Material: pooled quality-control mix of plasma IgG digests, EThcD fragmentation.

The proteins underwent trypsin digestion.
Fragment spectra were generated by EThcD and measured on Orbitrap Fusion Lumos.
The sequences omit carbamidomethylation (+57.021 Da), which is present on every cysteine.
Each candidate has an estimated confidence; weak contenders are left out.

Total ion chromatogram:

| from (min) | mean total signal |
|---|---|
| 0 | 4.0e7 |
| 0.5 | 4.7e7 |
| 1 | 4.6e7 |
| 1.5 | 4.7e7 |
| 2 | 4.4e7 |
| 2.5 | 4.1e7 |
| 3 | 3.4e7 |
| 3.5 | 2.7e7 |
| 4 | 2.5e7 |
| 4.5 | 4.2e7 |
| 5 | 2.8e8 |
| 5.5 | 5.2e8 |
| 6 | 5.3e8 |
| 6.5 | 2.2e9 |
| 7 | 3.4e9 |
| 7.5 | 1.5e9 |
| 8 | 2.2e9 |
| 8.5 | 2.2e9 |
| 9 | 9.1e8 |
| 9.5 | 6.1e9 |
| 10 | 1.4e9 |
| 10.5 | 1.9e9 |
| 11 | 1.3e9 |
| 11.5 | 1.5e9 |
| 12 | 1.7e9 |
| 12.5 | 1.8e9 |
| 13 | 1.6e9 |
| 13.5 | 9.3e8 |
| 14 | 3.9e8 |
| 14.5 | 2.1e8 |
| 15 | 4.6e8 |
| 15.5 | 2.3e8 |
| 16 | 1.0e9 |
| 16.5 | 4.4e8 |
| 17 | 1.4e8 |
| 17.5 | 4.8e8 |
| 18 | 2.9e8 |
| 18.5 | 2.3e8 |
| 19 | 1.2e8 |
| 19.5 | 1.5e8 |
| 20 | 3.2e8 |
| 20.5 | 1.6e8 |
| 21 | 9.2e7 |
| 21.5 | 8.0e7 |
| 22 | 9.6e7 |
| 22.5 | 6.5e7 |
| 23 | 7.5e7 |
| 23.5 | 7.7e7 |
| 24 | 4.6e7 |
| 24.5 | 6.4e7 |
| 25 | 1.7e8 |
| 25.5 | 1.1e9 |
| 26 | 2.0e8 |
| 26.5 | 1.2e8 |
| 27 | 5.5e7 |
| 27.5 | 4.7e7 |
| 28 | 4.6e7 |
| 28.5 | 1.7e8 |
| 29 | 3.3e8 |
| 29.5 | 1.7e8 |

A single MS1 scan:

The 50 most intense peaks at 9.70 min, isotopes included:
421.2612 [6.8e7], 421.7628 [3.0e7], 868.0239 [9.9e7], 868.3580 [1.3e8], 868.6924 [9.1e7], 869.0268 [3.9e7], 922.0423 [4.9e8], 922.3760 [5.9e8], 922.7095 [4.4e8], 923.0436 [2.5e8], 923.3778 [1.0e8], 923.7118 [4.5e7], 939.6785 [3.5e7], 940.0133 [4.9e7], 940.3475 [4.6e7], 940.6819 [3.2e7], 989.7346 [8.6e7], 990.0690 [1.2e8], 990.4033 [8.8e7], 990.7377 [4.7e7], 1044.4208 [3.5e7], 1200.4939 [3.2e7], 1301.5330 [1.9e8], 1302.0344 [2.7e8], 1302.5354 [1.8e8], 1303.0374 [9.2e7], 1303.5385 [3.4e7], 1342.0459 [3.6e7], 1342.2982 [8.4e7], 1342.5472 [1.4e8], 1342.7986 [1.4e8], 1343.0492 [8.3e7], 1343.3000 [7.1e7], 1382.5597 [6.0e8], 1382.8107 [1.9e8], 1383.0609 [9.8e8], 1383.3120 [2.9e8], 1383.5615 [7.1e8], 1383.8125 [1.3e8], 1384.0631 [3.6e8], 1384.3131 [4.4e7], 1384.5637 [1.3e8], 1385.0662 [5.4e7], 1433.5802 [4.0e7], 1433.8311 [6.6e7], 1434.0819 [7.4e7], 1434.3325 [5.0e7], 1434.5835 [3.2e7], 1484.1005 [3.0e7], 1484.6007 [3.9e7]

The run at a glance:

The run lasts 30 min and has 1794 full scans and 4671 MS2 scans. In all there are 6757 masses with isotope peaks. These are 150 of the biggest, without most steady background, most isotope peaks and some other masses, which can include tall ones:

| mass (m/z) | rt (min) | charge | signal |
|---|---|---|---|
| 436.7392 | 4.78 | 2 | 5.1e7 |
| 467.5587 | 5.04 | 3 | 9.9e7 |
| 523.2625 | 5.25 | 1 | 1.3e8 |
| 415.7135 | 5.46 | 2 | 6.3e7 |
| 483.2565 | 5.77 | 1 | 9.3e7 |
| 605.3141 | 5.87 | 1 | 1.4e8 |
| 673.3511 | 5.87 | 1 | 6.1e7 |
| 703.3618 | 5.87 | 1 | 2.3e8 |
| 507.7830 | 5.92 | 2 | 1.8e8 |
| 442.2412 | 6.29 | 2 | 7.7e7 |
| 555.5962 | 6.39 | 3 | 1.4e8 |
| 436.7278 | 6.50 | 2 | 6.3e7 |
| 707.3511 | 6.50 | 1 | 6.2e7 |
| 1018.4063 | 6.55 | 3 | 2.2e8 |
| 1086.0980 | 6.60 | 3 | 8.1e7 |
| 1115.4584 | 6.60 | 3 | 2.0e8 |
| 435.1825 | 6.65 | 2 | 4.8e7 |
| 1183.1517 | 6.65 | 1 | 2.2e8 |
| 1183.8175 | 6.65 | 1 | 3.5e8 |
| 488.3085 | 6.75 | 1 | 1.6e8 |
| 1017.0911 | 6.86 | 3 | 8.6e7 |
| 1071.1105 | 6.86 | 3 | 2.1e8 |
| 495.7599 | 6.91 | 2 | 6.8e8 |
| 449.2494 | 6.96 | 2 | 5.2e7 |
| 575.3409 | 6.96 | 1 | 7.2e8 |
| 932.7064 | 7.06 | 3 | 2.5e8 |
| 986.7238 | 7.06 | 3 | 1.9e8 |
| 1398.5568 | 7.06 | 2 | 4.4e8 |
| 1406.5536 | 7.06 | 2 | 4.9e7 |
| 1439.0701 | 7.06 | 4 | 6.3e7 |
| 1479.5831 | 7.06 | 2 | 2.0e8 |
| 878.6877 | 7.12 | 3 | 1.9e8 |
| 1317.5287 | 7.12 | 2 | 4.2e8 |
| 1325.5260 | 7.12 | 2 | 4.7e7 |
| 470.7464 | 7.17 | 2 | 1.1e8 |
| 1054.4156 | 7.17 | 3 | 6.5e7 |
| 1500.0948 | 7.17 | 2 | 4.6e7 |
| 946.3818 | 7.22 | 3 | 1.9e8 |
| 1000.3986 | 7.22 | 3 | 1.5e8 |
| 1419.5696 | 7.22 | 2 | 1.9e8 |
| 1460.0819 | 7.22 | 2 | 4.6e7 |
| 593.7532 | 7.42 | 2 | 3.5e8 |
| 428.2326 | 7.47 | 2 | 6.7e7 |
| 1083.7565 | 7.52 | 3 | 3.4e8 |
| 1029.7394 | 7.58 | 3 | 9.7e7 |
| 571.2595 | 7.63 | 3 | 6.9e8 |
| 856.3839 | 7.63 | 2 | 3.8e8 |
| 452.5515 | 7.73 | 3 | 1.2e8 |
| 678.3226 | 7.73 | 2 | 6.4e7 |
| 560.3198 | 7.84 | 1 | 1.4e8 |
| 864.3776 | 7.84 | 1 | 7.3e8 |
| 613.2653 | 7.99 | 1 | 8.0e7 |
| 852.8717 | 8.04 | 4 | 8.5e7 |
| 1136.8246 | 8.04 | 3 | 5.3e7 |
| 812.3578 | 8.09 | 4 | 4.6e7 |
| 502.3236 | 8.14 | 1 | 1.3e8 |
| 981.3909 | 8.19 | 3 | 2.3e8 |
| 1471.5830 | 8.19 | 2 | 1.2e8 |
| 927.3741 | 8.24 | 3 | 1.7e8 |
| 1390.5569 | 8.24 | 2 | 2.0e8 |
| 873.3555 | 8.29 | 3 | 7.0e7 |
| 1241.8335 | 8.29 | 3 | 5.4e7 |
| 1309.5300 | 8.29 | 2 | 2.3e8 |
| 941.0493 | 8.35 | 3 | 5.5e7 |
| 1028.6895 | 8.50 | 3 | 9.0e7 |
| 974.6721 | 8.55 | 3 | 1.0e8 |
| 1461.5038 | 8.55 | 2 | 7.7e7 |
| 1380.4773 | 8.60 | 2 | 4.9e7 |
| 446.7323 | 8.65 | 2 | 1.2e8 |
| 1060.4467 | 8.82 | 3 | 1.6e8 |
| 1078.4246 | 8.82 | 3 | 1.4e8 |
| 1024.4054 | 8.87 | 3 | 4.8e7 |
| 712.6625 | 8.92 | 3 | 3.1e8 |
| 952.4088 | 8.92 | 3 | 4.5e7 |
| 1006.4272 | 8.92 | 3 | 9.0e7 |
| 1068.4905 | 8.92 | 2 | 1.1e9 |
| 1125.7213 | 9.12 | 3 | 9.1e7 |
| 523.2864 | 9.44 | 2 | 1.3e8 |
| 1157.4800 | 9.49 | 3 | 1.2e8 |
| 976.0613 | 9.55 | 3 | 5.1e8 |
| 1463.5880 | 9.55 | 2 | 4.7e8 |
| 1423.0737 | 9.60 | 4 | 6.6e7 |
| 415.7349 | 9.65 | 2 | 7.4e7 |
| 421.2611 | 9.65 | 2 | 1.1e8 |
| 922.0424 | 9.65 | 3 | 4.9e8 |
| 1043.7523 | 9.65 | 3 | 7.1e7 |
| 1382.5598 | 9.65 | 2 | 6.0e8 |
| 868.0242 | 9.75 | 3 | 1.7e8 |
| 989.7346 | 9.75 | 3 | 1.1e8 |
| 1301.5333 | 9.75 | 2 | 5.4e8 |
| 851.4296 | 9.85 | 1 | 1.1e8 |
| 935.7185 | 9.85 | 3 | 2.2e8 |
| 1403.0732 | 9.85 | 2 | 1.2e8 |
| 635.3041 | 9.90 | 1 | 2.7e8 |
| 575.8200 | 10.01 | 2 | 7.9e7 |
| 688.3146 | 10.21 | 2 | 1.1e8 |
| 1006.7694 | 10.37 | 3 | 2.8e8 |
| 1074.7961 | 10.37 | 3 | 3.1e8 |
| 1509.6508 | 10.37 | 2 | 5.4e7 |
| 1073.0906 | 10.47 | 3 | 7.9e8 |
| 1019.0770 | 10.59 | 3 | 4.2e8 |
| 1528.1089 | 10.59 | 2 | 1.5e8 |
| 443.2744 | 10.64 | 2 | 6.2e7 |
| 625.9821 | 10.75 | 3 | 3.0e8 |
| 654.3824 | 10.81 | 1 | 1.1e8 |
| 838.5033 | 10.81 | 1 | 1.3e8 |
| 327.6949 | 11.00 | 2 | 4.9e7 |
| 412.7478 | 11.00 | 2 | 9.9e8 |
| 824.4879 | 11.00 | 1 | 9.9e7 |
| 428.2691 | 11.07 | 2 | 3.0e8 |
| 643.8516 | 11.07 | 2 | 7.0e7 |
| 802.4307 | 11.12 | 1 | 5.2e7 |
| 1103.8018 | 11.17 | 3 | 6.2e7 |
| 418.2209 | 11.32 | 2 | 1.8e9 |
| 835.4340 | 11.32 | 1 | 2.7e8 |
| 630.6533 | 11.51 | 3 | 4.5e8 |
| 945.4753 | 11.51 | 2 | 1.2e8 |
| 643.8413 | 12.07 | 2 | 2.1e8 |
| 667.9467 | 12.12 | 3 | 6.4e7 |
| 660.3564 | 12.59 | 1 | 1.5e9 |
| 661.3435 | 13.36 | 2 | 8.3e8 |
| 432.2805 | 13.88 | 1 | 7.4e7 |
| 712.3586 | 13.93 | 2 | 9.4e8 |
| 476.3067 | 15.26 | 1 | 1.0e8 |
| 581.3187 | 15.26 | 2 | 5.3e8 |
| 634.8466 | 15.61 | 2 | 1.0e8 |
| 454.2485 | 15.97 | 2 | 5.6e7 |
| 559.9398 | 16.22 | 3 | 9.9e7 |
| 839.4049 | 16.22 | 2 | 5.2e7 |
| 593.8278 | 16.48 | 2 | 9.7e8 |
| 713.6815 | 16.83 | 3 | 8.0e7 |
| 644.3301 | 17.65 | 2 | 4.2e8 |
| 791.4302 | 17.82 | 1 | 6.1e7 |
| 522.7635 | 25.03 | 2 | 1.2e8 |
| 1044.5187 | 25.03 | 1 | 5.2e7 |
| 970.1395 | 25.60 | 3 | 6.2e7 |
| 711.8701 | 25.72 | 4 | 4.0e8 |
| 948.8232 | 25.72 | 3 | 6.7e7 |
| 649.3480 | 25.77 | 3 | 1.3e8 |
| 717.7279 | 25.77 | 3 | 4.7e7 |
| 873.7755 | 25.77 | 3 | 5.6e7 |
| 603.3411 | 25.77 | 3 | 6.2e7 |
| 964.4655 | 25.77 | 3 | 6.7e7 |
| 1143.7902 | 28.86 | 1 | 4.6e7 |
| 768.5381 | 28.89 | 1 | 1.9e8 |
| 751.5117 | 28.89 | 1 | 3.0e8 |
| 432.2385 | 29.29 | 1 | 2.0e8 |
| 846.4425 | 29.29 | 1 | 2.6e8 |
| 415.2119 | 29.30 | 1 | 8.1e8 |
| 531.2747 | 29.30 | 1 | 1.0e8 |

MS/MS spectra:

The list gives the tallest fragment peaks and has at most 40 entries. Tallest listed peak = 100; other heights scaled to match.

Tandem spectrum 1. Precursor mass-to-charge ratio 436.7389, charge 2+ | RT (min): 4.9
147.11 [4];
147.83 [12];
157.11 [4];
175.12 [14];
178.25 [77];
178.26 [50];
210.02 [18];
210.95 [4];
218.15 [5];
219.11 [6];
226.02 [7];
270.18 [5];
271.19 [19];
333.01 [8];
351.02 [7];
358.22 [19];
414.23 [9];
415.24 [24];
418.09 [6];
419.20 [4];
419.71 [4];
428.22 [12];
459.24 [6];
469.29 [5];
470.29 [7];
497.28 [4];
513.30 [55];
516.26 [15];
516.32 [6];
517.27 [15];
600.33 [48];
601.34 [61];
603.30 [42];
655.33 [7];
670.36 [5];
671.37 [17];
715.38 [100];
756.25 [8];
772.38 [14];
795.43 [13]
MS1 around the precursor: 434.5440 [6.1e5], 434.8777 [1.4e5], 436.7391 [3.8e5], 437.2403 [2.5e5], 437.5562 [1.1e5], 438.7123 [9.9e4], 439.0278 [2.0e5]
Labelled peaks: 175.12 [y1]; 459.24 [z4]; 516.26 [z5]; 603.30 [z6]; 497.28 [b5]; 271.19 [c2]; 358.22 [c3]; 415.24 [c4]; 601.34 [c6]; 715.38 [c7]; 157.11 [y1-H2O]; 517.27 [z5+H]; 270.18 [c2-H]; 414.23 [c4-H]; 513.30 [c5-H]; 600.33 [c6-H]; 469.29 [a5]; 428.22 [precursor-NH3 2+]
Proposed peptide: RPSGVSNR
Assignment confidence: confident, 98%
Could also be: none close

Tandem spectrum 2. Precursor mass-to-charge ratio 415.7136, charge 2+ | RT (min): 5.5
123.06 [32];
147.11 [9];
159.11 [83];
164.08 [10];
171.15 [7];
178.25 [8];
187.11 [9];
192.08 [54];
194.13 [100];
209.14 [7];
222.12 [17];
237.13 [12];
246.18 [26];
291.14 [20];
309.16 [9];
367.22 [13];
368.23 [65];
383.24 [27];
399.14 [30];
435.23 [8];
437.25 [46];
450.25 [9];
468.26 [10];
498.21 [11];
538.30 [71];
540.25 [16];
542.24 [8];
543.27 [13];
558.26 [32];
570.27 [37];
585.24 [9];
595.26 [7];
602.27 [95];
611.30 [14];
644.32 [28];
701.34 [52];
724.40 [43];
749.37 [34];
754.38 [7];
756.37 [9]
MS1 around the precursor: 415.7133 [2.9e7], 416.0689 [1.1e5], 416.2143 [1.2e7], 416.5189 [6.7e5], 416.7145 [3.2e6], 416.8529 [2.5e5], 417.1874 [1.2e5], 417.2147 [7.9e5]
Labelled peaks: 147.11 [y1]; 246.18 [y2]; 383.24 [y3]; 543.27 [y4]; 644.32 [y5]; 367.22 [z3]; 187.11 [b2]; 585.24 [b5]; 602.27 [c5]; 701.34 [c6]; 368.23 [z3+H]; 159.11 [a2]; 399.14 [internal-TCH]; 498.21 [internal-VTCH]
Proposed peptide: SVTCHVK
Assignment confidence: fairly confident, 95%
Could also be: none close

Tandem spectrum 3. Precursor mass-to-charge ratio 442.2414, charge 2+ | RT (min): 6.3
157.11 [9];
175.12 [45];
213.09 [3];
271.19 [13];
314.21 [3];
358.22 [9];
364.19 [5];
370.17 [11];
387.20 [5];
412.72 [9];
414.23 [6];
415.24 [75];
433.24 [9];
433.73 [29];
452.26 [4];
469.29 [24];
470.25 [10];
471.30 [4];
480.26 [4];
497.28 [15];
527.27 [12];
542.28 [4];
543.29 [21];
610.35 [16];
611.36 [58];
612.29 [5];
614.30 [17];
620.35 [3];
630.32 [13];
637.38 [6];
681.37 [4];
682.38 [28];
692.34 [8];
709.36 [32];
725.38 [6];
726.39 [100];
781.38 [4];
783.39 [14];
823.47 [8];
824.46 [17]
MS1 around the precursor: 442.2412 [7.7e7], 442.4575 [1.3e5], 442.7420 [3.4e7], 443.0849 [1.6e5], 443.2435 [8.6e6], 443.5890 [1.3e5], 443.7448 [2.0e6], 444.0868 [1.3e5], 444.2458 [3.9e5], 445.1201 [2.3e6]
Labelled peaks: 175.12 [y1]; 387.20 [y3]; 543.29 [y5]; 630.32 [y6]; 364.19 [y7 2+]; 470.25 [z4]; 527.27 [z5]; 614.30 [z6]; 497.28 [b5]; 709.36 [b7]; 271.19 [c2]; 358.22 [c3]; 415.24 [c4]; 611.36 [c6]; 726.39 [c7]; 157.11 [y1-H2O]; 370.17 [y3-NH3]; 480.26 [b5-NH3]; 692.34 [b7-NH3]; 414.23 [c4-H]; 610.35 [c6-H]; 725.38 [c7-H]; 469.29 [a5]; 681.37 [a7]; 433.24 [precursor-H2O 2+]; 433.73 [precursor-NH3 2+]; 213.09 [internal-PD]
Proposed peptide: RPSGVPDR
Assignment confidence: confident, 99%
Could also be: none close

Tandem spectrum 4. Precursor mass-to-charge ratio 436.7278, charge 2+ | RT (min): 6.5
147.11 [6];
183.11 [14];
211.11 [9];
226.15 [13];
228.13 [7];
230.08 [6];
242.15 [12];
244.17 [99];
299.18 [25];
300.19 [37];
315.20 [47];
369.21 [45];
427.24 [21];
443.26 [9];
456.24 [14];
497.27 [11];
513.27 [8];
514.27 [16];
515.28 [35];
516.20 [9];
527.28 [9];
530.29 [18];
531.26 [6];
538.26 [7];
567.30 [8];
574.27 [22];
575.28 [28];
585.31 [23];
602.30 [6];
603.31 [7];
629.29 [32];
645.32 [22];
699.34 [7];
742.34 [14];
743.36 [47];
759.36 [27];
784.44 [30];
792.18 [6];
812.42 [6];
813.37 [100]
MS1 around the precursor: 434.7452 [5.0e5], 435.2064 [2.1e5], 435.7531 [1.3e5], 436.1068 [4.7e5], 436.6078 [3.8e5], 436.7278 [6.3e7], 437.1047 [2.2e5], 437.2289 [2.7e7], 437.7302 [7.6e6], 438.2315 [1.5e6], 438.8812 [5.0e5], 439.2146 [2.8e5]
Labelled peaks: 147.11 [y1]; 244.17 [y2]; 315.20 [y3]; 443.26 [y4]; 530.29 [y5]; 645.32 [y6]; 759.36 [y7]; 299.18 [z3]; 427.24 [z4]; 514.27 [z5]; 228.13 [b2]; 629.29 [b6]; 575.28 [c5]; 743.36 [c7]; 226.15 [y2-H2O]; 513.27 [y5-NH3]; 742.34 [y7-NH3]; 300.19 [z3+H]; 515.28 [z5+H]; 211.11 [b2-NH3]; 574.27 [c5-H]; 230.08 [internal-ND]
Proposed peptide: LNDSQAPK
Assignment confidence: confident, 99%
Could also be: none close

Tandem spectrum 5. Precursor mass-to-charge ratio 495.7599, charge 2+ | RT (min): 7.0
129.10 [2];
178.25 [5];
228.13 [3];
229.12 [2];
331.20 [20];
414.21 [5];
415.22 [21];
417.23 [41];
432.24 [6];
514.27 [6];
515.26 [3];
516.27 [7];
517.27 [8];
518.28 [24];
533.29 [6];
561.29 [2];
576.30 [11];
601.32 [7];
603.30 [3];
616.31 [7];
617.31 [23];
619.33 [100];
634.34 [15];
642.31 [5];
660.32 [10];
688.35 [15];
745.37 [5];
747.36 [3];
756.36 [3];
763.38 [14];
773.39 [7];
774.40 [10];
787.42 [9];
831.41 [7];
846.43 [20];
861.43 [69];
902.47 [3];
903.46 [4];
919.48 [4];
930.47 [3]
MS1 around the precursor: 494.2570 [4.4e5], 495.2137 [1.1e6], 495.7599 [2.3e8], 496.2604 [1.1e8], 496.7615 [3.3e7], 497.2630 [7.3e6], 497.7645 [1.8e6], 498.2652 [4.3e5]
Labelled peaks: 331.20 [y3]; 432.24 [y4]; 533.29 [y5]; 634.34 [y6]; 763.38 [y7]; 919.48 [y9]; 517.27 [z5]; 747.36 [z7]; 846.43 [z8]; 903.46 [z9]; 228.13 [b3]; 660.32 [b7]; 576.30 [c6]; 774.40 [c8]; 861.43 [c9]; 129.10 [y1-H2O]; 415.22 [y4-NH3]; 516.27 [y5-NH3]; 617.31 [y6-NH3]; 745.37 [y7-H2O]; 417.23 [z4+H]; 518.28 [z5+H]; 619.33 [z6+H]; 642.31 [b7-H2O]; 773.39 [c8-H]; 229.12 [internal-VE]
Proposed peptide: AGVETTTPSK
Assignment confidence: confident, 99%
Could also be: none close

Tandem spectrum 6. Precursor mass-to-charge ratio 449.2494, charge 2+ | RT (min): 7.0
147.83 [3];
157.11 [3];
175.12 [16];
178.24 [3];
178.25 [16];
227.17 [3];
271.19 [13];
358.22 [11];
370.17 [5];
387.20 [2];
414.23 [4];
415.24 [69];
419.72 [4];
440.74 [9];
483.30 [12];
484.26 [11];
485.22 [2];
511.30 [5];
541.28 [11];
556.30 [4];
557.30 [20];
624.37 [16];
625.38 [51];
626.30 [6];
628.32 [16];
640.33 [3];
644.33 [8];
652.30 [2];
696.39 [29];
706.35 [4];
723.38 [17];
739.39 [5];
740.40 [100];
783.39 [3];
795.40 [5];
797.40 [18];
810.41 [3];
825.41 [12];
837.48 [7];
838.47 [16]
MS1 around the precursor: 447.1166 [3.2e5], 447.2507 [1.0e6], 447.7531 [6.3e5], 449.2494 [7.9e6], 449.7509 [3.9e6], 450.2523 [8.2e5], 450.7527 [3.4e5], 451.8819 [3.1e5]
Labelled peaks: 175.12 [y1]; 387.20 [y3]; 557.30 [y5]; 644.33 [y6]; 484.26 [z4]; 541.28 [z5]; 628.32 [z6]; 511.30 [b5]; 723.38 [b7]; 271.19 [c2]; 358.22 [c3]; 415.24 [c4]; 625.38 [c6]; 740.40 [c7]; 157.11 [y1-H2O]; 370.17 [y3-NH3]; 706.35 [b7-NH3]; 414.23 [c4-H]; 624.37 [c6-H]; 739.39 [c7-H]; 483.30 [a5]; 440.74 [precursor-NH3 2+]
Proposed peptide: RPSGIPDR
Assignment confidence: confident, 99%
Could also be: none close

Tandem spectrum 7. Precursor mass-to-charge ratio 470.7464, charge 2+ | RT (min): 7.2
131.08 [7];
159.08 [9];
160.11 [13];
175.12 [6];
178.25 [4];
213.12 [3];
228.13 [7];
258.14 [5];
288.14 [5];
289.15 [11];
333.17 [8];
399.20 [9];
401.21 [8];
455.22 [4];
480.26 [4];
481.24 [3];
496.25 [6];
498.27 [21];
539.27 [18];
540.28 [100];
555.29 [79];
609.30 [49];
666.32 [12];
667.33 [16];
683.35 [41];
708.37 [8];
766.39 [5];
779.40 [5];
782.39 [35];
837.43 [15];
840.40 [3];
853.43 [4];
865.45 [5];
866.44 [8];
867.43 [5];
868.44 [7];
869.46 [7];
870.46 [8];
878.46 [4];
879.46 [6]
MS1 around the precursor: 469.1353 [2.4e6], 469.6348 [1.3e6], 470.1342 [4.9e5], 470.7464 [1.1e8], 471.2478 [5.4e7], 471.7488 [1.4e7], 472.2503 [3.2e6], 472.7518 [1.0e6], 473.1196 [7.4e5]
Labelled peaks: 175.12 [y1]; 401.21 [y3]; 498.27 [y4]; 555.29 [y5]; 683.35 [y6]; 288.14 [z2]; 539.27 [z5]; 667.33 [z6]; 766.39 [z7]; 837.43 [z8]; 159.08 [b2]; 258.14 [b3]; 540.28 [b6]; 480.26 [y4-H2O]; 481.24 [y4-NH3]; 666.32 [y6-NH3]; 333.17 [y6-H2O 2+]; 289.15 [z2+H]; 782.39 [c8-H]; 131.08 [a2]; 228.13 [internal-VQ]
Proposed peptide: SAVQGPPER
Assignment confidence: confident, 99%
Could also be: none close

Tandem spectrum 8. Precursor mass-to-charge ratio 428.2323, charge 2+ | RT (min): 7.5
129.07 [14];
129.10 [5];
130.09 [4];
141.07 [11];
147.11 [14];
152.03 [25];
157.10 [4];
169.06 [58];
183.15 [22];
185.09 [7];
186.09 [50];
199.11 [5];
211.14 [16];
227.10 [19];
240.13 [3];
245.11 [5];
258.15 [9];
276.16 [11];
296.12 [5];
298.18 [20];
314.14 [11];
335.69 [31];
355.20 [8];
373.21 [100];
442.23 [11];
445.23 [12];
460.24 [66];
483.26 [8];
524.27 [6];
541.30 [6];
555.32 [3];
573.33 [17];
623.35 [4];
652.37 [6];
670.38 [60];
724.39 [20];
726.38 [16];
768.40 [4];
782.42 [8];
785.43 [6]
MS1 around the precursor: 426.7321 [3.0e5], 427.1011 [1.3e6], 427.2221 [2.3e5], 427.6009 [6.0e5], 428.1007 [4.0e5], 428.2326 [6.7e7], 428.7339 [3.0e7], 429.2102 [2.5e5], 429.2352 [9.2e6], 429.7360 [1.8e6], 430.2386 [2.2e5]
Labelled peaks: 147.11 [y1]; 276.16 [y2]; 373.21 [y3]; 460.24 [y4]; 573.33 [y5]; 670.38 [y6]; 335.69 [y6 2+]; 782.42 [z7]; 186.09 [b2]; 483.26 [b5]; 726.38 [c7]; 129.10 [y1-H2O]; 130.09 [y1-NH3]; 258.15 [y2-H2O]; 355.20 [y3-H2O]; 442.23 [y4-H2O]; 555.32 [y5-H2O]; 652.37 [y6-H2O]; 445.23 [z4+H]; 169.06 [b2-NH3]; 157.10 [internal-SP-CO]; 183.15 [internal-PL-CO]; 185.09 [internal-SP]; 199.11 [internal-PE-CO]; 211.14 [internal-PL]; 227.10 [internal-PE]; 296.12 [internal-SPE-H2O]; 298.18 [internal-PLS]; 314.14 [internal-SPE]; 524.27 [internal-PLSPE]
Proposed peptide: GQPLSPEK
Assignment confidence: confident, 99%
Could also be: none close

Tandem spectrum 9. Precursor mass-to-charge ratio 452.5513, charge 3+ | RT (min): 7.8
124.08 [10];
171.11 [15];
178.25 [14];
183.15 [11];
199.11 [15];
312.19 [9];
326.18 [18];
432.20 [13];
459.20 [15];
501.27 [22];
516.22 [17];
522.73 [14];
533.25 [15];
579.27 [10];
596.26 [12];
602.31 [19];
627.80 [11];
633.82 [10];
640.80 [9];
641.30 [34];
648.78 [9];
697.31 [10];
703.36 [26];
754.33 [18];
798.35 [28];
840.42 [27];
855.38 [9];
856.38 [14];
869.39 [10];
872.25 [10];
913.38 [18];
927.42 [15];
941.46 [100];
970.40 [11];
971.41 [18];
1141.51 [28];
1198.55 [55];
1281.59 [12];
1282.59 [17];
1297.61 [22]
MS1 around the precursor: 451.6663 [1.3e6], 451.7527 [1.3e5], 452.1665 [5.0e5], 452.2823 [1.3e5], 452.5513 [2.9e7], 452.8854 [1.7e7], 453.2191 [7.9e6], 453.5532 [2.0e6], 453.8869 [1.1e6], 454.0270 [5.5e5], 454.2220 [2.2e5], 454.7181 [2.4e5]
Labelled peaks: 432.20 [y3]; 533.25 [y4]; 522.73 [y9 2+]; 579.27 [y10 2+]; 627.80 [y11 2+]; 856.38 [z7]; 971.41 [z8]; 1141.51 [z10]; 199.11 [b2]; 312.19 [b3]; 501.27 [c5]; 602.31 [c6]; 703.36 [c7]; 840.42 [c8]; 941.46 [c9]; 1198.55 [c11]; 516.22 [y4-NH3]; 754.33 [y6-NH3]; 855.38 [y7-NH3]; 970.40 [y8-NH3]; 171.11 [a2]
Proposed peptide: TPLGDTTHTCPR
Assignment confidence: confident, 99%
Could also be: none close

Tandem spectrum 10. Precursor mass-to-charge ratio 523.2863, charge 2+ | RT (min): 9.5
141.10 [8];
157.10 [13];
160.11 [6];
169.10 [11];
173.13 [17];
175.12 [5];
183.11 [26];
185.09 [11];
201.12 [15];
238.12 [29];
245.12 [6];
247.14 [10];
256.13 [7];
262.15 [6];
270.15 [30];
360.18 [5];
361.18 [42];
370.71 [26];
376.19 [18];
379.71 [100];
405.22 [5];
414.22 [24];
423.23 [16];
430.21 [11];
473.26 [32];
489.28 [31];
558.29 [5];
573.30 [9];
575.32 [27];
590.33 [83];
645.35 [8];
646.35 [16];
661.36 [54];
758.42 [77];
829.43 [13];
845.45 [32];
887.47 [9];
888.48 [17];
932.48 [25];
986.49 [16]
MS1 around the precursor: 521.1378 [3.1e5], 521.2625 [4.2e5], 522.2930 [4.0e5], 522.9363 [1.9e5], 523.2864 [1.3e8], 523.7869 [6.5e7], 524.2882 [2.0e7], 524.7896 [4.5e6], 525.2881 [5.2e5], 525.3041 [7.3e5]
Labelled peaks: 175.12 [y1]; 262.15 [y2]; 376.19 [y3]; 489.28 [y4]; 590.33 [y5]; 661.36 [y6]; 758.42 [y7]; 379.71 [y7 2+]; 845.45 [y8]; 423.23 [y8 2+]; 932.48 [y9]; 360.18 [z3]; 473.26 [z4]; 645.35 [z6]; 829.43 [z8]; 201.12 [b2]; 888.48 [c9]; 245.12 [y2-NH3]; 573.30 [y5-NH3]; 370.71 [y7-H2O 2+]; 414.22 [y8-H2O 2+]; 247.14 [z2+H]; 361.18 [z3+H]; 575.32 [z5+H]; 646.35 [z6+H]; 183.11 [b2-H2O]; 270.15 [b3-H2O]; 887.47 [c9-H]; 173.13 [a2]; 141.10 [internal-PA-CO]; 157.10 [internal-SP-CO]; 169.10 [internal-PA]; 185.09 [internal-SP]; 238.12 [internal-SPA-H2O]; 256.13 [internal-SPA]
Proposed peptide: LSSPATLNSR
Assignment confidence: confident, 99%
Could also be: none close

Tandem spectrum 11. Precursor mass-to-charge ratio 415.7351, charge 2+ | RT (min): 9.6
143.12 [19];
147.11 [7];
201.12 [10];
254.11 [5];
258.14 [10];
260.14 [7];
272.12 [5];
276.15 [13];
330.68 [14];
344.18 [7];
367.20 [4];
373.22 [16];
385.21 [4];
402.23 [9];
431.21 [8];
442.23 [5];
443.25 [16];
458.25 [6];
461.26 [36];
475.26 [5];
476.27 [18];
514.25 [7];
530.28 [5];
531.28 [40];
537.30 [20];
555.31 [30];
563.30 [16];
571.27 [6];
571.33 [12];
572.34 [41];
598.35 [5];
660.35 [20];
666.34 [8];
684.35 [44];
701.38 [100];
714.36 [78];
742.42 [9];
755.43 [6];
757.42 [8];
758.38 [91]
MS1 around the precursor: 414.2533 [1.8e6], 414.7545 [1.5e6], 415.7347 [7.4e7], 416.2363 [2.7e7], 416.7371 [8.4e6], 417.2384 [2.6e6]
Labelled peaks: 147.11 [y1]; 276.15 [y2]; 476.27 [y4]; 563.30 [y5]; 660.35 [y6]; 330.68 [y6 2+]; 260.14 [z2]; 373.22 [z3]; 757.42 [z7]; 442.23 [b5]; 555.31 [b6]; 684.35 [b7]; 572.34 [c6]; 701.38 [c7]; 258.14 [y2-H2O]; 755.43 [y7-H2O]; 461.26 [z4+H]; 537.30 [b6-H2O]; 666.34 [b7-H2O]; 458.25 [c5-H]; 571.33 [c6-H]; 143.12 [a2]; 201.12 [internal-SI]; 254.11 [internal-PSS-H2O]; 272.12 [internal-PSS]; 385.21 [internal-LPSS]; 514.25 [internal-PSSIE]
Proposed peptide: GLPSSIEK
Assignment confidence: confident, 99%
Could also be: none close

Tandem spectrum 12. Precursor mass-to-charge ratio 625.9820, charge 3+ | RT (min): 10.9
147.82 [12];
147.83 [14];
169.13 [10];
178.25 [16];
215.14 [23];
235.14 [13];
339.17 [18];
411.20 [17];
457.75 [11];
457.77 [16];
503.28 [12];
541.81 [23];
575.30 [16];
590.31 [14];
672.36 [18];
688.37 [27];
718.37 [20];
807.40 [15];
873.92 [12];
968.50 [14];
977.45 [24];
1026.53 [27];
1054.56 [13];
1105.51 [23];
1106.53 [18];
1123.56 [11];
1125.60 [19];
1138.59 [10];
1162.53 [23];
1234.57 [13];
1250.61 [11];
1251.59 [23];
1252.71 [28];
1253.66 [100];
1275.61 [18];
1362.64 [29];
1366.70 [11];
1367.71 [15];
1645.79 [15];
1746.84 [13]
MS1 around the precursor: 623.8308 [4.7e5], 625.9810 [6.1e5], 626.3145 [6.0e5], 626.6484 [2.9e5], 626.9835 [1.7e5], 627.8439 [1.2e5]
Labelled peaks: 807.40 [y15 2+]; 1138.59 [z11]; 1366.70 [z13]; 977.45 [c8]; 1105.51 [c9]; 1162.53 [c10]; 1275.61 [c11]; 1362.64 [c12]; 1645.79 [c15]; 1746.84 [c16]; 873.92 [c16 2+]; 1367.71 [z13+H]; 235.14 [a2]
Proposed peptide: VYACEVTHQGLSSPVTK
Assignment confidence: confident, 99%
Could also be: none close

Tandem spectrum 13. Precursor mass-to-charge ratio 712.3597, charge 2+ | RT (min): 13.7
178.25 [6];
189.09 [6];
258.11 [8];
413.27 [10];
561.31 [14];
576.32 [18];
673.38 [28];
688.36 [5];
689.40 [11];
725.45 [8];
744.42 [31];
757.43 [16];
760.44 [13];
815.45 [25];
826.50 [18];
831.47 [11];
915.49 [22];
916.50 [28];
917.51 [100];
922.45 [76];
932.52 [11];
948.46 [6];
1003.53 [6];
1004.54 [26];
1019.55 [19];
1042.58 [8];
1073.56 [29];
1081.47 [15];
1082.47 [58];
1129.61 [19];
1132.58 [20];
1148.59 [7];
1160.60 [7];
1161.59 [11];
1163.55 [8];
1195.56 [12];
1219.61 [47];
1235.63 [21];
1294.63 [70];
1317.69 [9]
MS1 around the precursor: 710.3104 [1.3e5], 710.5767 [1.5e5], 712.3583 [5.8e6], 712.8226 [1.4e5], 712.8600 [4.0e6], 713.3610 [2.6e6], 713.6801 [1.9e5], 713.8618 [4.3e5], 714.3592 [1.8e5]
Labelled peaks: 576.32 [y5]; 689.40 [y6]; 760.44 [y7]; 831.47 [y8]; 932.52 [y9]; 1019.55 [y10]; 1148.59 [y11]; 1235.63 [y12]; 673.38 [z6]; 744.42 [z7]; 815.45 [z8]; 916.50 [z9]; 1003.53 [z10]; 1132.58 [z11]; 1219.61 [z12]; 189.09 [b2]; 922.45 [c10]; 1082.47 [c11]; 1195.56 [c12]; 1294.63 [c13]; 915.49 [y9-NH3]; 561.31 [z5+H]; 917.51 [z9+H]; 1004.54 [z10+H]; 258.11 [b3-H2O]; 1081.47 [c11-H]
Proposed peptide: STSESTAALGCLVK
Assignment confidence: confident, 99%
Could also be: none close

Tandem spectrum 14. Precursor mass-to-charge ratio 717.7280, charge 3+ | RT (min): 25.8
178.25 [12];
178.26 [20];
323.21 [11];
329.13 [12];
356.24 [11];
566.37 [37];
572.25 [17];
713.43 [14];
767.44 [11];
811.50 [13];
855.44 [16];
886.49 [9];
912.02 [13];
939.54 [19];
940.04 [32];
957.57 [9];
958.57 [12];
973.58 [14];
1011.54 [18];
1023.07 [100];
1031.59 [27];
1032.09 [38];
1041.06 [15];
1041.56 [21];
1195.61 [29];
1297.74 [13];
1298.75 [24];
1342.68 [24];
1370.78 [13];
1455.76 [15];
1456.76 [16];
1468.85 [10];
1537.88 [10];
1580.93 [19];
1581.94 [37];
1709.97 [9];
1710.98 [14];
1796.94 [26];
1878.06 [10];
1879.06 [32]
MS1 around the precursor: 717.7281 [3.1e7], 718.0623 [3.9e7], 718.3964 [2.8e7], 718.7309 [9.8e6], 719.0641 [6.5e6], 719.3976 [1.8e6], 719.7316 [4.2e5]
Labelled peaks: 566.37 [y5]; 713.43 [y6]; 973.58 [y8]; 1370.78 [y13]; 912.02 [y17 2+]; 356.24 [z3]; 957.57 [z8]; 1297.74 [z12]; 1580.93 [z15]; 1709.97 [z16]; 1878.06 [z18]; 939.54 [z18 2+]; 329.13 [b3]; 572.25 [c5]; 855.44 [c8]; 1195.61 [c12]; 1342.68 [c13]; 1455.76 [c14]; 1796.94 [c17]; 1011.54 [c19 2+]; 811.50 [z7+H]; 958.57 [z8+H]; 1298.75 [z12+H]; 1468.85 [z14+H]; 1581.94 [z15+H]; 1710.98 [z16+H]; 1879.06 [z18+H]; 323.21 [internal-PPK]; 940.04 [z18 2+ M+1]; 1456.76 [c14 M+1]
Proposed peptide: CPAPELLGGPSVFLFPPKPK
Assignment confidence: confident, 99%
Could also be: none close

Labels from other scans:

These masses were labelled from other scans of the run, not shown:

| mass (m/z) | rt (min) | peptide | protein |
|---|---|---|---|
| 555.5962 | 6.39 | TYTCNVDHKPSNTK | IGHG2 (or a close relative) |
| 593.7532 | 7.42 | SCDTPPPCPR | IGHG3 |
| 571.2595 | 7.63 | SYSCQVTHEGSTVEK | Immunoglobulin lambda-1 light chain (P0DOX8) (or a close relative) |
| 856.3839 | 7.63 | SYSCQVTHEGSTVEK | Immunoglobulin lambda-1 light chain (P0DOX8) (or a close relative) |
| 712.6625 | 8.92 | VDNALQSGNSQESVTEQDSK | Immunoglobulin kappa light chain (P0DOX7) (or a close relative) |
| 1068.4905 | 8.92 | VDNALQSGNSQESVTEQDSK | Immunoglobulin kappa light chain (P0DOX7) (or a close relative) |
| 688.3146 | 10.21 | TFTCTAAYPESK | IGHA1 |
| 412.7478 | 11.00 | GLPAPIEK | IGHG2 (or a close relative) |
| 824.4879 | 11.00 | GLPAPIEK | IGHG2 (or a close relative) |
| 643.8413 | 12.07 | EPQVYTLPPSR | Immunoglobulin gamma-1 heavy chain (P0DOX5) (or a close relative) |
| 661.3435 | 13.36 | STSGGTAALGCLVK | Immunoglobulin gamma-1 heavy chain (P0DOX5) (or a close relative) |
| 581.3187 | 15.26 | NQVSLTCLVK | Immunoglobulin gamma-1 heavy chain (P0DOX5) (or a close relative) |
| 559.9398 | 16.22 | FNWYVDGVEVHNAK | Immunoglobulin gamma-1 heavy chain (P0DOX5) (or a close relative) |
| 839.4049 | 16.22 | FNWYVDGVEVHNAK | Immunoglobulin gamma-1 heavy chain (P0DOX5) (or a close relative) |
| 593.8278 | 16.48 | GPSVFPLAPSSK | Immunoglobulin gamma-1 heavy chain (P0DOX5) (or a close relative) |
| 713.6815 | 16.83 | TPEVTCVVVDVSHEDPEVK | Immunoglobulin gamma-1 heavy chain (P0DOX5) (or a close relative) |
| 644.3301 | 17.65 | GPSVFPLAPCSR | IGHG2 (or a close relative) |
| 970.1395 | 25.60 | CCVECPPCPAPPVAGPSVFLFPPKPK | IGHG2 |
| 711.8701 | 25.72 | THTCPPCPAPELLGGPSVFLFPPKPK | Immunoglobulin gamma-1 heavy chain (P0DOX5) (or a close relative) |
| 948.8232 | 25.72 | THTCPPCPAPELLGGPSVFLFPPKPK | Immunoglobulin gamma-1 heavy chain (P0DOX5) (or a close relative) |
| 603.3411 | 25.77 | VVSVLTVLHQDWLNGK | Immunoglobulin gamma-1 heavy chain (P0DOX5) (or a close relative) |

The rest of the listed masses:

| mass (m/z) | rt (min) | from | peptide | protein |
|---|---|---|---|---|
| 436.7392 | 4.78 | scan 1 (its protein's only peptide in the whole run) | RPSGVSNR | IGLV2-14 (or a close relative) (rests on one peptide) |
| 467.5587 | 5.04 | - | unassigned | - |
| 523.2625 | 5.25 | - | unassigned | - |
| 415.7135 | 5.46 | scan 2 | SVTCHVK | Immunoglobulin alpha-2 heavy chain (P0DOX2) (or a close relative) |
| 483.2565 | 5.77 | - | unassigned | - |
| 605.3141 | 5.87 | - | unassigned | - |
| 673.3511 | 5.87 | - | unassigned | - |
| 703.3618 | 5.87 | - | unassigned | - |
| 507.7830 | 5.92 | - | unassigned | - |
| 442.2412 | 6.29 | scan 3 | RPSGVPDR | Immunoglobulin lambda-1 light chain (P0DOX8) (or a close relative) |
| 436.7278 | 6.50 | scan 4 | LNDSQAPK | spa of Staphylococcus aureus, a contaminant |
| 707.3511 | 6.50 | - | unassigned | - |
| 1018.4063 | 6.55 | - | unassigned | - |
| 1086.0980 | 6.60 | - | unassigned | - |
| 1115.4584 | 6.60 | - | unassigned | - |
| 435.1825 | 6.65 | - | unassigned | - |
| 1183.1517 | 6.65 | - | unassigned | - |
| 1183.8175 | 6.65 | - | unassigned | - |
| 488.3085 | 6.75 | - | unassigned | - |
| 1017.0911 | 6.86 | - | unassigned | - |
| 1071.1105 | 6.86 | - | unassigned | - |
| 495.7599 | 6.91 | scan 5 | AGVETTTPSK | IGLC2 (or a close relative) |
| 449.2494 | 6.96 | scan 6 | RPSGIPDR | IGLV3-19 (or a close relative) |
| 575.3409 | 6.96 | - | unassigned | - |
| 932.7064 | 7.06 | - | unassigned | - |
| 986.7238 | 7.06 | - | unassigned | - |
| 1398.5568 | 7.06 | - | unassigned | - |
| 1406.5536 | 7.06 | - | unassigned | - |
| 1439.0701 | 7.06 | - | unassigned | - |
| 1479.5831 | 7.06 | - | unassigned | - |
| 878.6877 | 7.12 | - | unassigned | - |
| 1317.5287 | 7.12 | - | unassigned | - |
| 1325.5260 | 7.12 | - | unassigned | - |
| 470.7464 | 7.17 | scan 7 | SAVQGPPER | IGHA1 (or a close relative) |
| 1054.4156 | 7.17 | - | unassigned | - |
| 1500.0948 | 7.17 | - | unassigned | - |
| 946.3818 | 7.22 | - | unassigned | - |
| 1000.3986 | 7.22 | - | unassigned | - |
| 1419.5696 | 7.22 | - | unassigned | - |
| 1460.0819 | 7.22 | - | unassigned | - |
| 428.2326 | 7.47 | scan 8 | GQPLSPEK | IGHM |
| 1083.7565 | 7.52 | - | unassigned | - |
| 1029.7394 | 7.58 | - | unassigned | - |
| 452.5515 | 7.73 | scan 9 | TPLGDTTHTCPR | IGHG3 |
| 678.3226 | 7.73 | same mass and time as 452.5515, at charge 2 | TPLGDTTHTCPR | IGHG3 |
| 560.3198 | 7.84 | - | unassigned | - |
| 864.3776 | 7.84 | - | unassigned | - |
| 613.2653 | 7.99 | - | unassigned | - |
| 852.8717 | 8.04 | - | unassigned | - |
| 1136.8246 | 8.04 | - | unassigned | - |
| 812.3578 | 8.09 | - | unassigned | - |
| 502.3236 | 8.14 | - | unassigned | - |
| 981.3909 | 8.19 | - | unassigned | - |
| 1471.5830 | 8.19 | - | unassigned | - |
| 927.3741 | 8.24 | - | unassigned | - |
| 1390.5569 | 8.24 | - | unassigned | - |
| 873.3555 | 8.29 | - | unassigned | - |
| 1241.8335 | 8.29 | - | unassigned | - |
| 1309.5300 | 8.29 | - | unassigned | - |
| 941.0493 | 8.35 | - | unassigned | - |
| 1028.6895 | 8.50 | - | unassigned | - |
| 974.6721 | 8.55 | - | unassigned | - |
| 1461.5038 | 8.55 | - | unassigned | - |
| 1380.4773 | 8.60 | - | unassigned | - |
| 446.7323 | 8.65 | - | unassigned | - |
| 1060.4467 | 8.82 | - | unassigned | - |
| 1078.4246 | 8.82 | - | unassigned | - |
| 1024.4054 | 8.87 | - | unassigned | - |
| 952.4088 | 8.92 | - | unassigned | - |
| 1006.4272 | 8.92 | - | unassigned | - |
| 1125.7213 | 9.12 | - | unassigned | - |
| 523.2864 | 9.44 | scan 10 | LSSPATLNSR | Trypsin (P00761) of Sus scrofa, a contaminant |
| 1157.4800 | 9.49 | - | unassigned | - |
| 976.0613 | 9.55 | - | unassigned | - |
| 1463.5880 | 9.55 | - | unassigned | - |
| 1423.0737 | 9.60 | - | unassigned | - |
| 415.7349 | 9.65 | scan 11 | GLPSSIEK | IGHG4 |
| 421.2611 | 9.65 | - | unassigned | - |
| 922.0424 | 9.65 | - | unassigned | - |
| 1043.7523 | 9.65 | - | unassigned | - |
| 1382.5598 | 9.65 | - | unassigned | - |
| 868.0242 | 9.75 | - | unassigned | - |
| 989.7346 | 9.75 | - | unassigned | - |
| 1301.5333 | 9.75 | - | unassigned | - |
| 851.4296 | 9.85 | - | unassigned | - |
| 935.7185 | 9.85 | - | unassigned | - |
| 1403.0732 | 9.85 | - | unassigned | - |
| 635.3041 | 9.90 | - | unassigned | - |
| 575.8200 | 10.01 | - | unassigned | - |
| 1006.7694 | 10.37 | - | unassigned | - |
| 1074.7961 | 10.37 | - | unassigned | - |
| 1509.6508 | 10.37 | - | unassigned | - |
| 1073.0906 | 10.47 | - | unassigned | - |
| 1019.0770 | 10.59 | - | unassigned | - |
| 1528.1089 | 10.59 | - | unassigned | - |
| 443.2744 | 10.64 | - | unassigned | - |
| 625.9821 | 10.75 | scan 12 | VYACEVTHQGLSSPVTK | Immunoglobulin kappa light chain (P0DOX7) (or a close relative) |
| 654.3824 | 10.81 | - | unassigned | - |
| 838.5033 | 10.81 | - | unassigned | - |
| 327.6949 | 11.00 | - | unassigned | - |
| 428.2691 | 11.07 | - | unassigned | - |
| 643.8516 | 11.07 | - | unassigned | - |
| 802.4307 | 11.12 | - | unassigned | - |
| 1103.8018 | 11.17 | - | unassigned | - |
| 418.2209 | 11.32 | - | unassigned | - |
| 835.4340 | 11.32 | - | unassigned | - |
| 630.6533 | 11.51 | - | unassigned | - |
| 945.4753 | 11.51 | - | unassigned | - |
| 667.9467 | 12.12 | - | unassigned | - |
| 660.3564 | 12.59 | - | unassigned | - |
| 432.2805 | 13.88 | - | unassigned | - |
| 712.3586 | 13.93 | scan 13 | STSESTAALGCLVK | IGHG2 (or a close relative) |
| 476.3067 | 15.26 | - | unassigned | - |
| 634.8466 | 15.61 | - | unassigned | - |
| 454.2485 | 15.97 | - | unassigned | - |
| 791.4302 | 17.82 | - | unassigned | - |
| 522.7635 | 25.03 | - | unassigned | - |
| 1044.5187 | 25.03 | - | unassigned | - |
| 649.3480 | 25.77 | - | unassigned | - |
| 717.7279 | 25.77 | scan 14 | CPAPELLGGPSVFLFPPKPK | Immunoglobulin gamma-1 heavy chain (P0DOX5) (or a close relative) |
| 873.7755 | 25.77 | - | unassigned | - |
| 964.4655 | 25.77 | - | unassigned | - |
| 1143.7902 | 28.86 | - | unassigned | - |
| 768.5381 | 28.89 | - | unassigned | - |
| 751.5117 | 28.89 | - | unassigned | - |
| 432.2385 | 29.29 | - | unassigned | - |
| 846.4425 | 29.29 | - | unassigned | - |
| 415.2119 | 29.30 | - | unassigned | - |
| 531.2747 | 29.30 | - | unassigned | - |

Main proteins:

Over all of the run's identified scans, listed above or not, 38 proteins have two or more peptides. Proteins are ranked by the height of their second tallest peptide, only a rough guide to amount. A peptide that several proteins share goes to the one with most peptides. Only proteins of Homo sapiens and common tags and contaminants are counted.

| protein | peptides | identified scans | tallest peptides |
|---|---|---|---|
| Immunoglobulin gamma-1 heavy chain (P0DOX5) | 20 | 37 | 1.2e9 9.7e8 8.3e8 |
| Immunoglobulin heavy constant gamma 2 (IGHG2, P01859) | 9 | 19 | 9.9e8 9.4e8 4.2e8 |
| Immunoglobulin kappa light chain (P0DOX7) | 9 | 19 | 1.1e9 8.6e8 3.0e8 |
| Immunoglobulin lambda-1 light chain (P0DOX8) (or a close relative) | 8 | 14 | 6.9e8 2.3e8 7.7e7 |
| Trypsin (P00761, Sus scrofa), a common contaminant | 7 | 8 | 1.9e8 1.3e8 9.5e7 |
| Immunoglobulin heavy constant gamma 3 (IGHG3, P01860) | 3 | 4 | 3.5e8 1.2e8 8.1e5 |
| Immunoglobulin heavy constant alpha 1 (IGHA1, P01876) | 9 | 14 | 1.7e8 1.1e8 1.1e8 |
| Immunoglobulin heavy constant mu (IGHM, P01871) | 14 | 18 | 8.0e7 6.7e7 4.3e7 |
| Immunoglobulin G-binding protein A (spa, P38507, Staphylococcus aureus), a common contaminant | 11 | 11 | 8.5e7 6.3e7 4.2e7 |
| Immunoglobulin alpha-2 heavy chain (P0DOX2) (or a close relative) | 11 | 16 | 6.3e7 3.3e7 2.5e7 |
| Immunoglobulin lambda constant 2 (IGLC2, P0DOY2) (or a close relative) | 3 | 9 | 6.8e8 3.1e7 1.9e6 |
| Immunoglobulin heavy constant gamma 4 (IGHG4, P01861) | 4 | 6 | 7.4e7 1.8e7 1.7e6 |
| Immunoglobulin lambda variable 3-19 (IGLV3-19, P01714) | 2 | 2 | 5.2e7 1.1e7 |
| Immunoglobulin lambda variable 3-21 (IGLV3-21, P80748) (or a close relative) | 2 | 2 | 2.9e7 1.1e7 |
| Immunoglobulin G-binding protein G (spg, P06654, Streptococcus sp.), a common contaminant | 3 | 3 | 3.5e7 1.0e7 2.4e6 |
| Immunoglobulin kappa variable 2D-29 (IGKV2D-29, A0A075B6S2) (or a close relative) | 2 | 2 | 1.1e8 8.8e6 |
| Immunoglobulin heavy variable 3-23 (IGHV3-23, P01764) (or a close relative) | 3 | 3 | 1.0e7 6.6e6 6.2e6 |
| Immunoglobulin lambda variable 7-46 (IGLV7-46, A0A075B6I9) (or a close relative) | 2 | 2 | 1.3e7 5.9e6 |
| CD5 antigen-like (CD5L, O43866) | 4 | 4 | 6.1e6 4.5e6 1.8e6 |
| Complement C1q subcomponent subunit C (C1QC, P02747) | 4 | 4 | 6.3e6 4.2e6 2.1e6 |
| Fibronectin (FN1, P02751) | 18 | 18 | 4.8e6 3.7e6 3.6e6 |
| Albumin (ALB, P02768) | 9 | 9 | 7.2e6 3.5e6 3.2e6 |
| Immunoglobulin heavy variable 3-72 (IGHV3-72, A0A0B4J1Y9) | 2 | 2 | 1.1e7 3.5e6 |
| Immunoglobulin kappa variable 3-20 (IGKV3-20, P01619) | 3 | 3 | 3.6e7 3.2e6 5.3e5 |
| Immunoglobulin heavy variable 3-43D (IGHV3-43D, P0DP04) (or a close relative) | 2 | 3 | 4.4e6 3.2e6 |
| Actin, cytoplasmic 1 (ACTB, P60709) | 4 | 4 | 3.2e6 3.1e6 5.3e5 |
| Immunoglobulin heavy variable 3-7 (IGHV3-7, P01780) | 2 | 2 | 6.2e6 3.1e6 |
| Complement C1q subcomponent subunit B (C1QB, P02746) | 2 | 2 | 1.4e7 2.6e6 |
| Immunoglobulin heavy variable 4-31 (IGHV4-31, P0DP07) (or a close relative) | 2 | 2 | 1.2e7 2.5e6 |
| C4b-binding protein alpha chain (C4BPA, P04003) | 10 | 10 | 2.7e6 2.3e6 1.9e6 |
| Immunoglobulin kappa variable 4-1 (IGKV4-1, P06312) | 3 | 4 | 2.6e6 2.0e6 9.8e5 |
| Immunoglobulin J chain (JCHAIN, P01591) | 3 | 3 | 1.1e7 1.4e6 1.3e6 |
| Apolipoprotein A-I (APOA1, P02647) | 3 | 3 | 1.6e6 7.8e5 2.2e5 |
| Immunoglobulin kappa variable 3D-11 (IGKV3D-11, A0A0A0MRZ8) (or a close relative) | 2 | 2 | 3.1e7 4.8e5 |
| Immunoglobulin delta heavy chain (P0DOX3) | 2 | 2 | 5.8e5 3.3e5 |
| Plasminogen (PLG, P00747) | 2 | 2 | 1.3e6 3.0e5 |
| Histone H4 (H4C1, P62805) | 2 | 2 | 2.1e6 2.2e5 |
| Peptidyl-prolyl cis-trans isomerase A (PPIA, P62937) | 2 | 2 | 4.3e5 2.1e5 |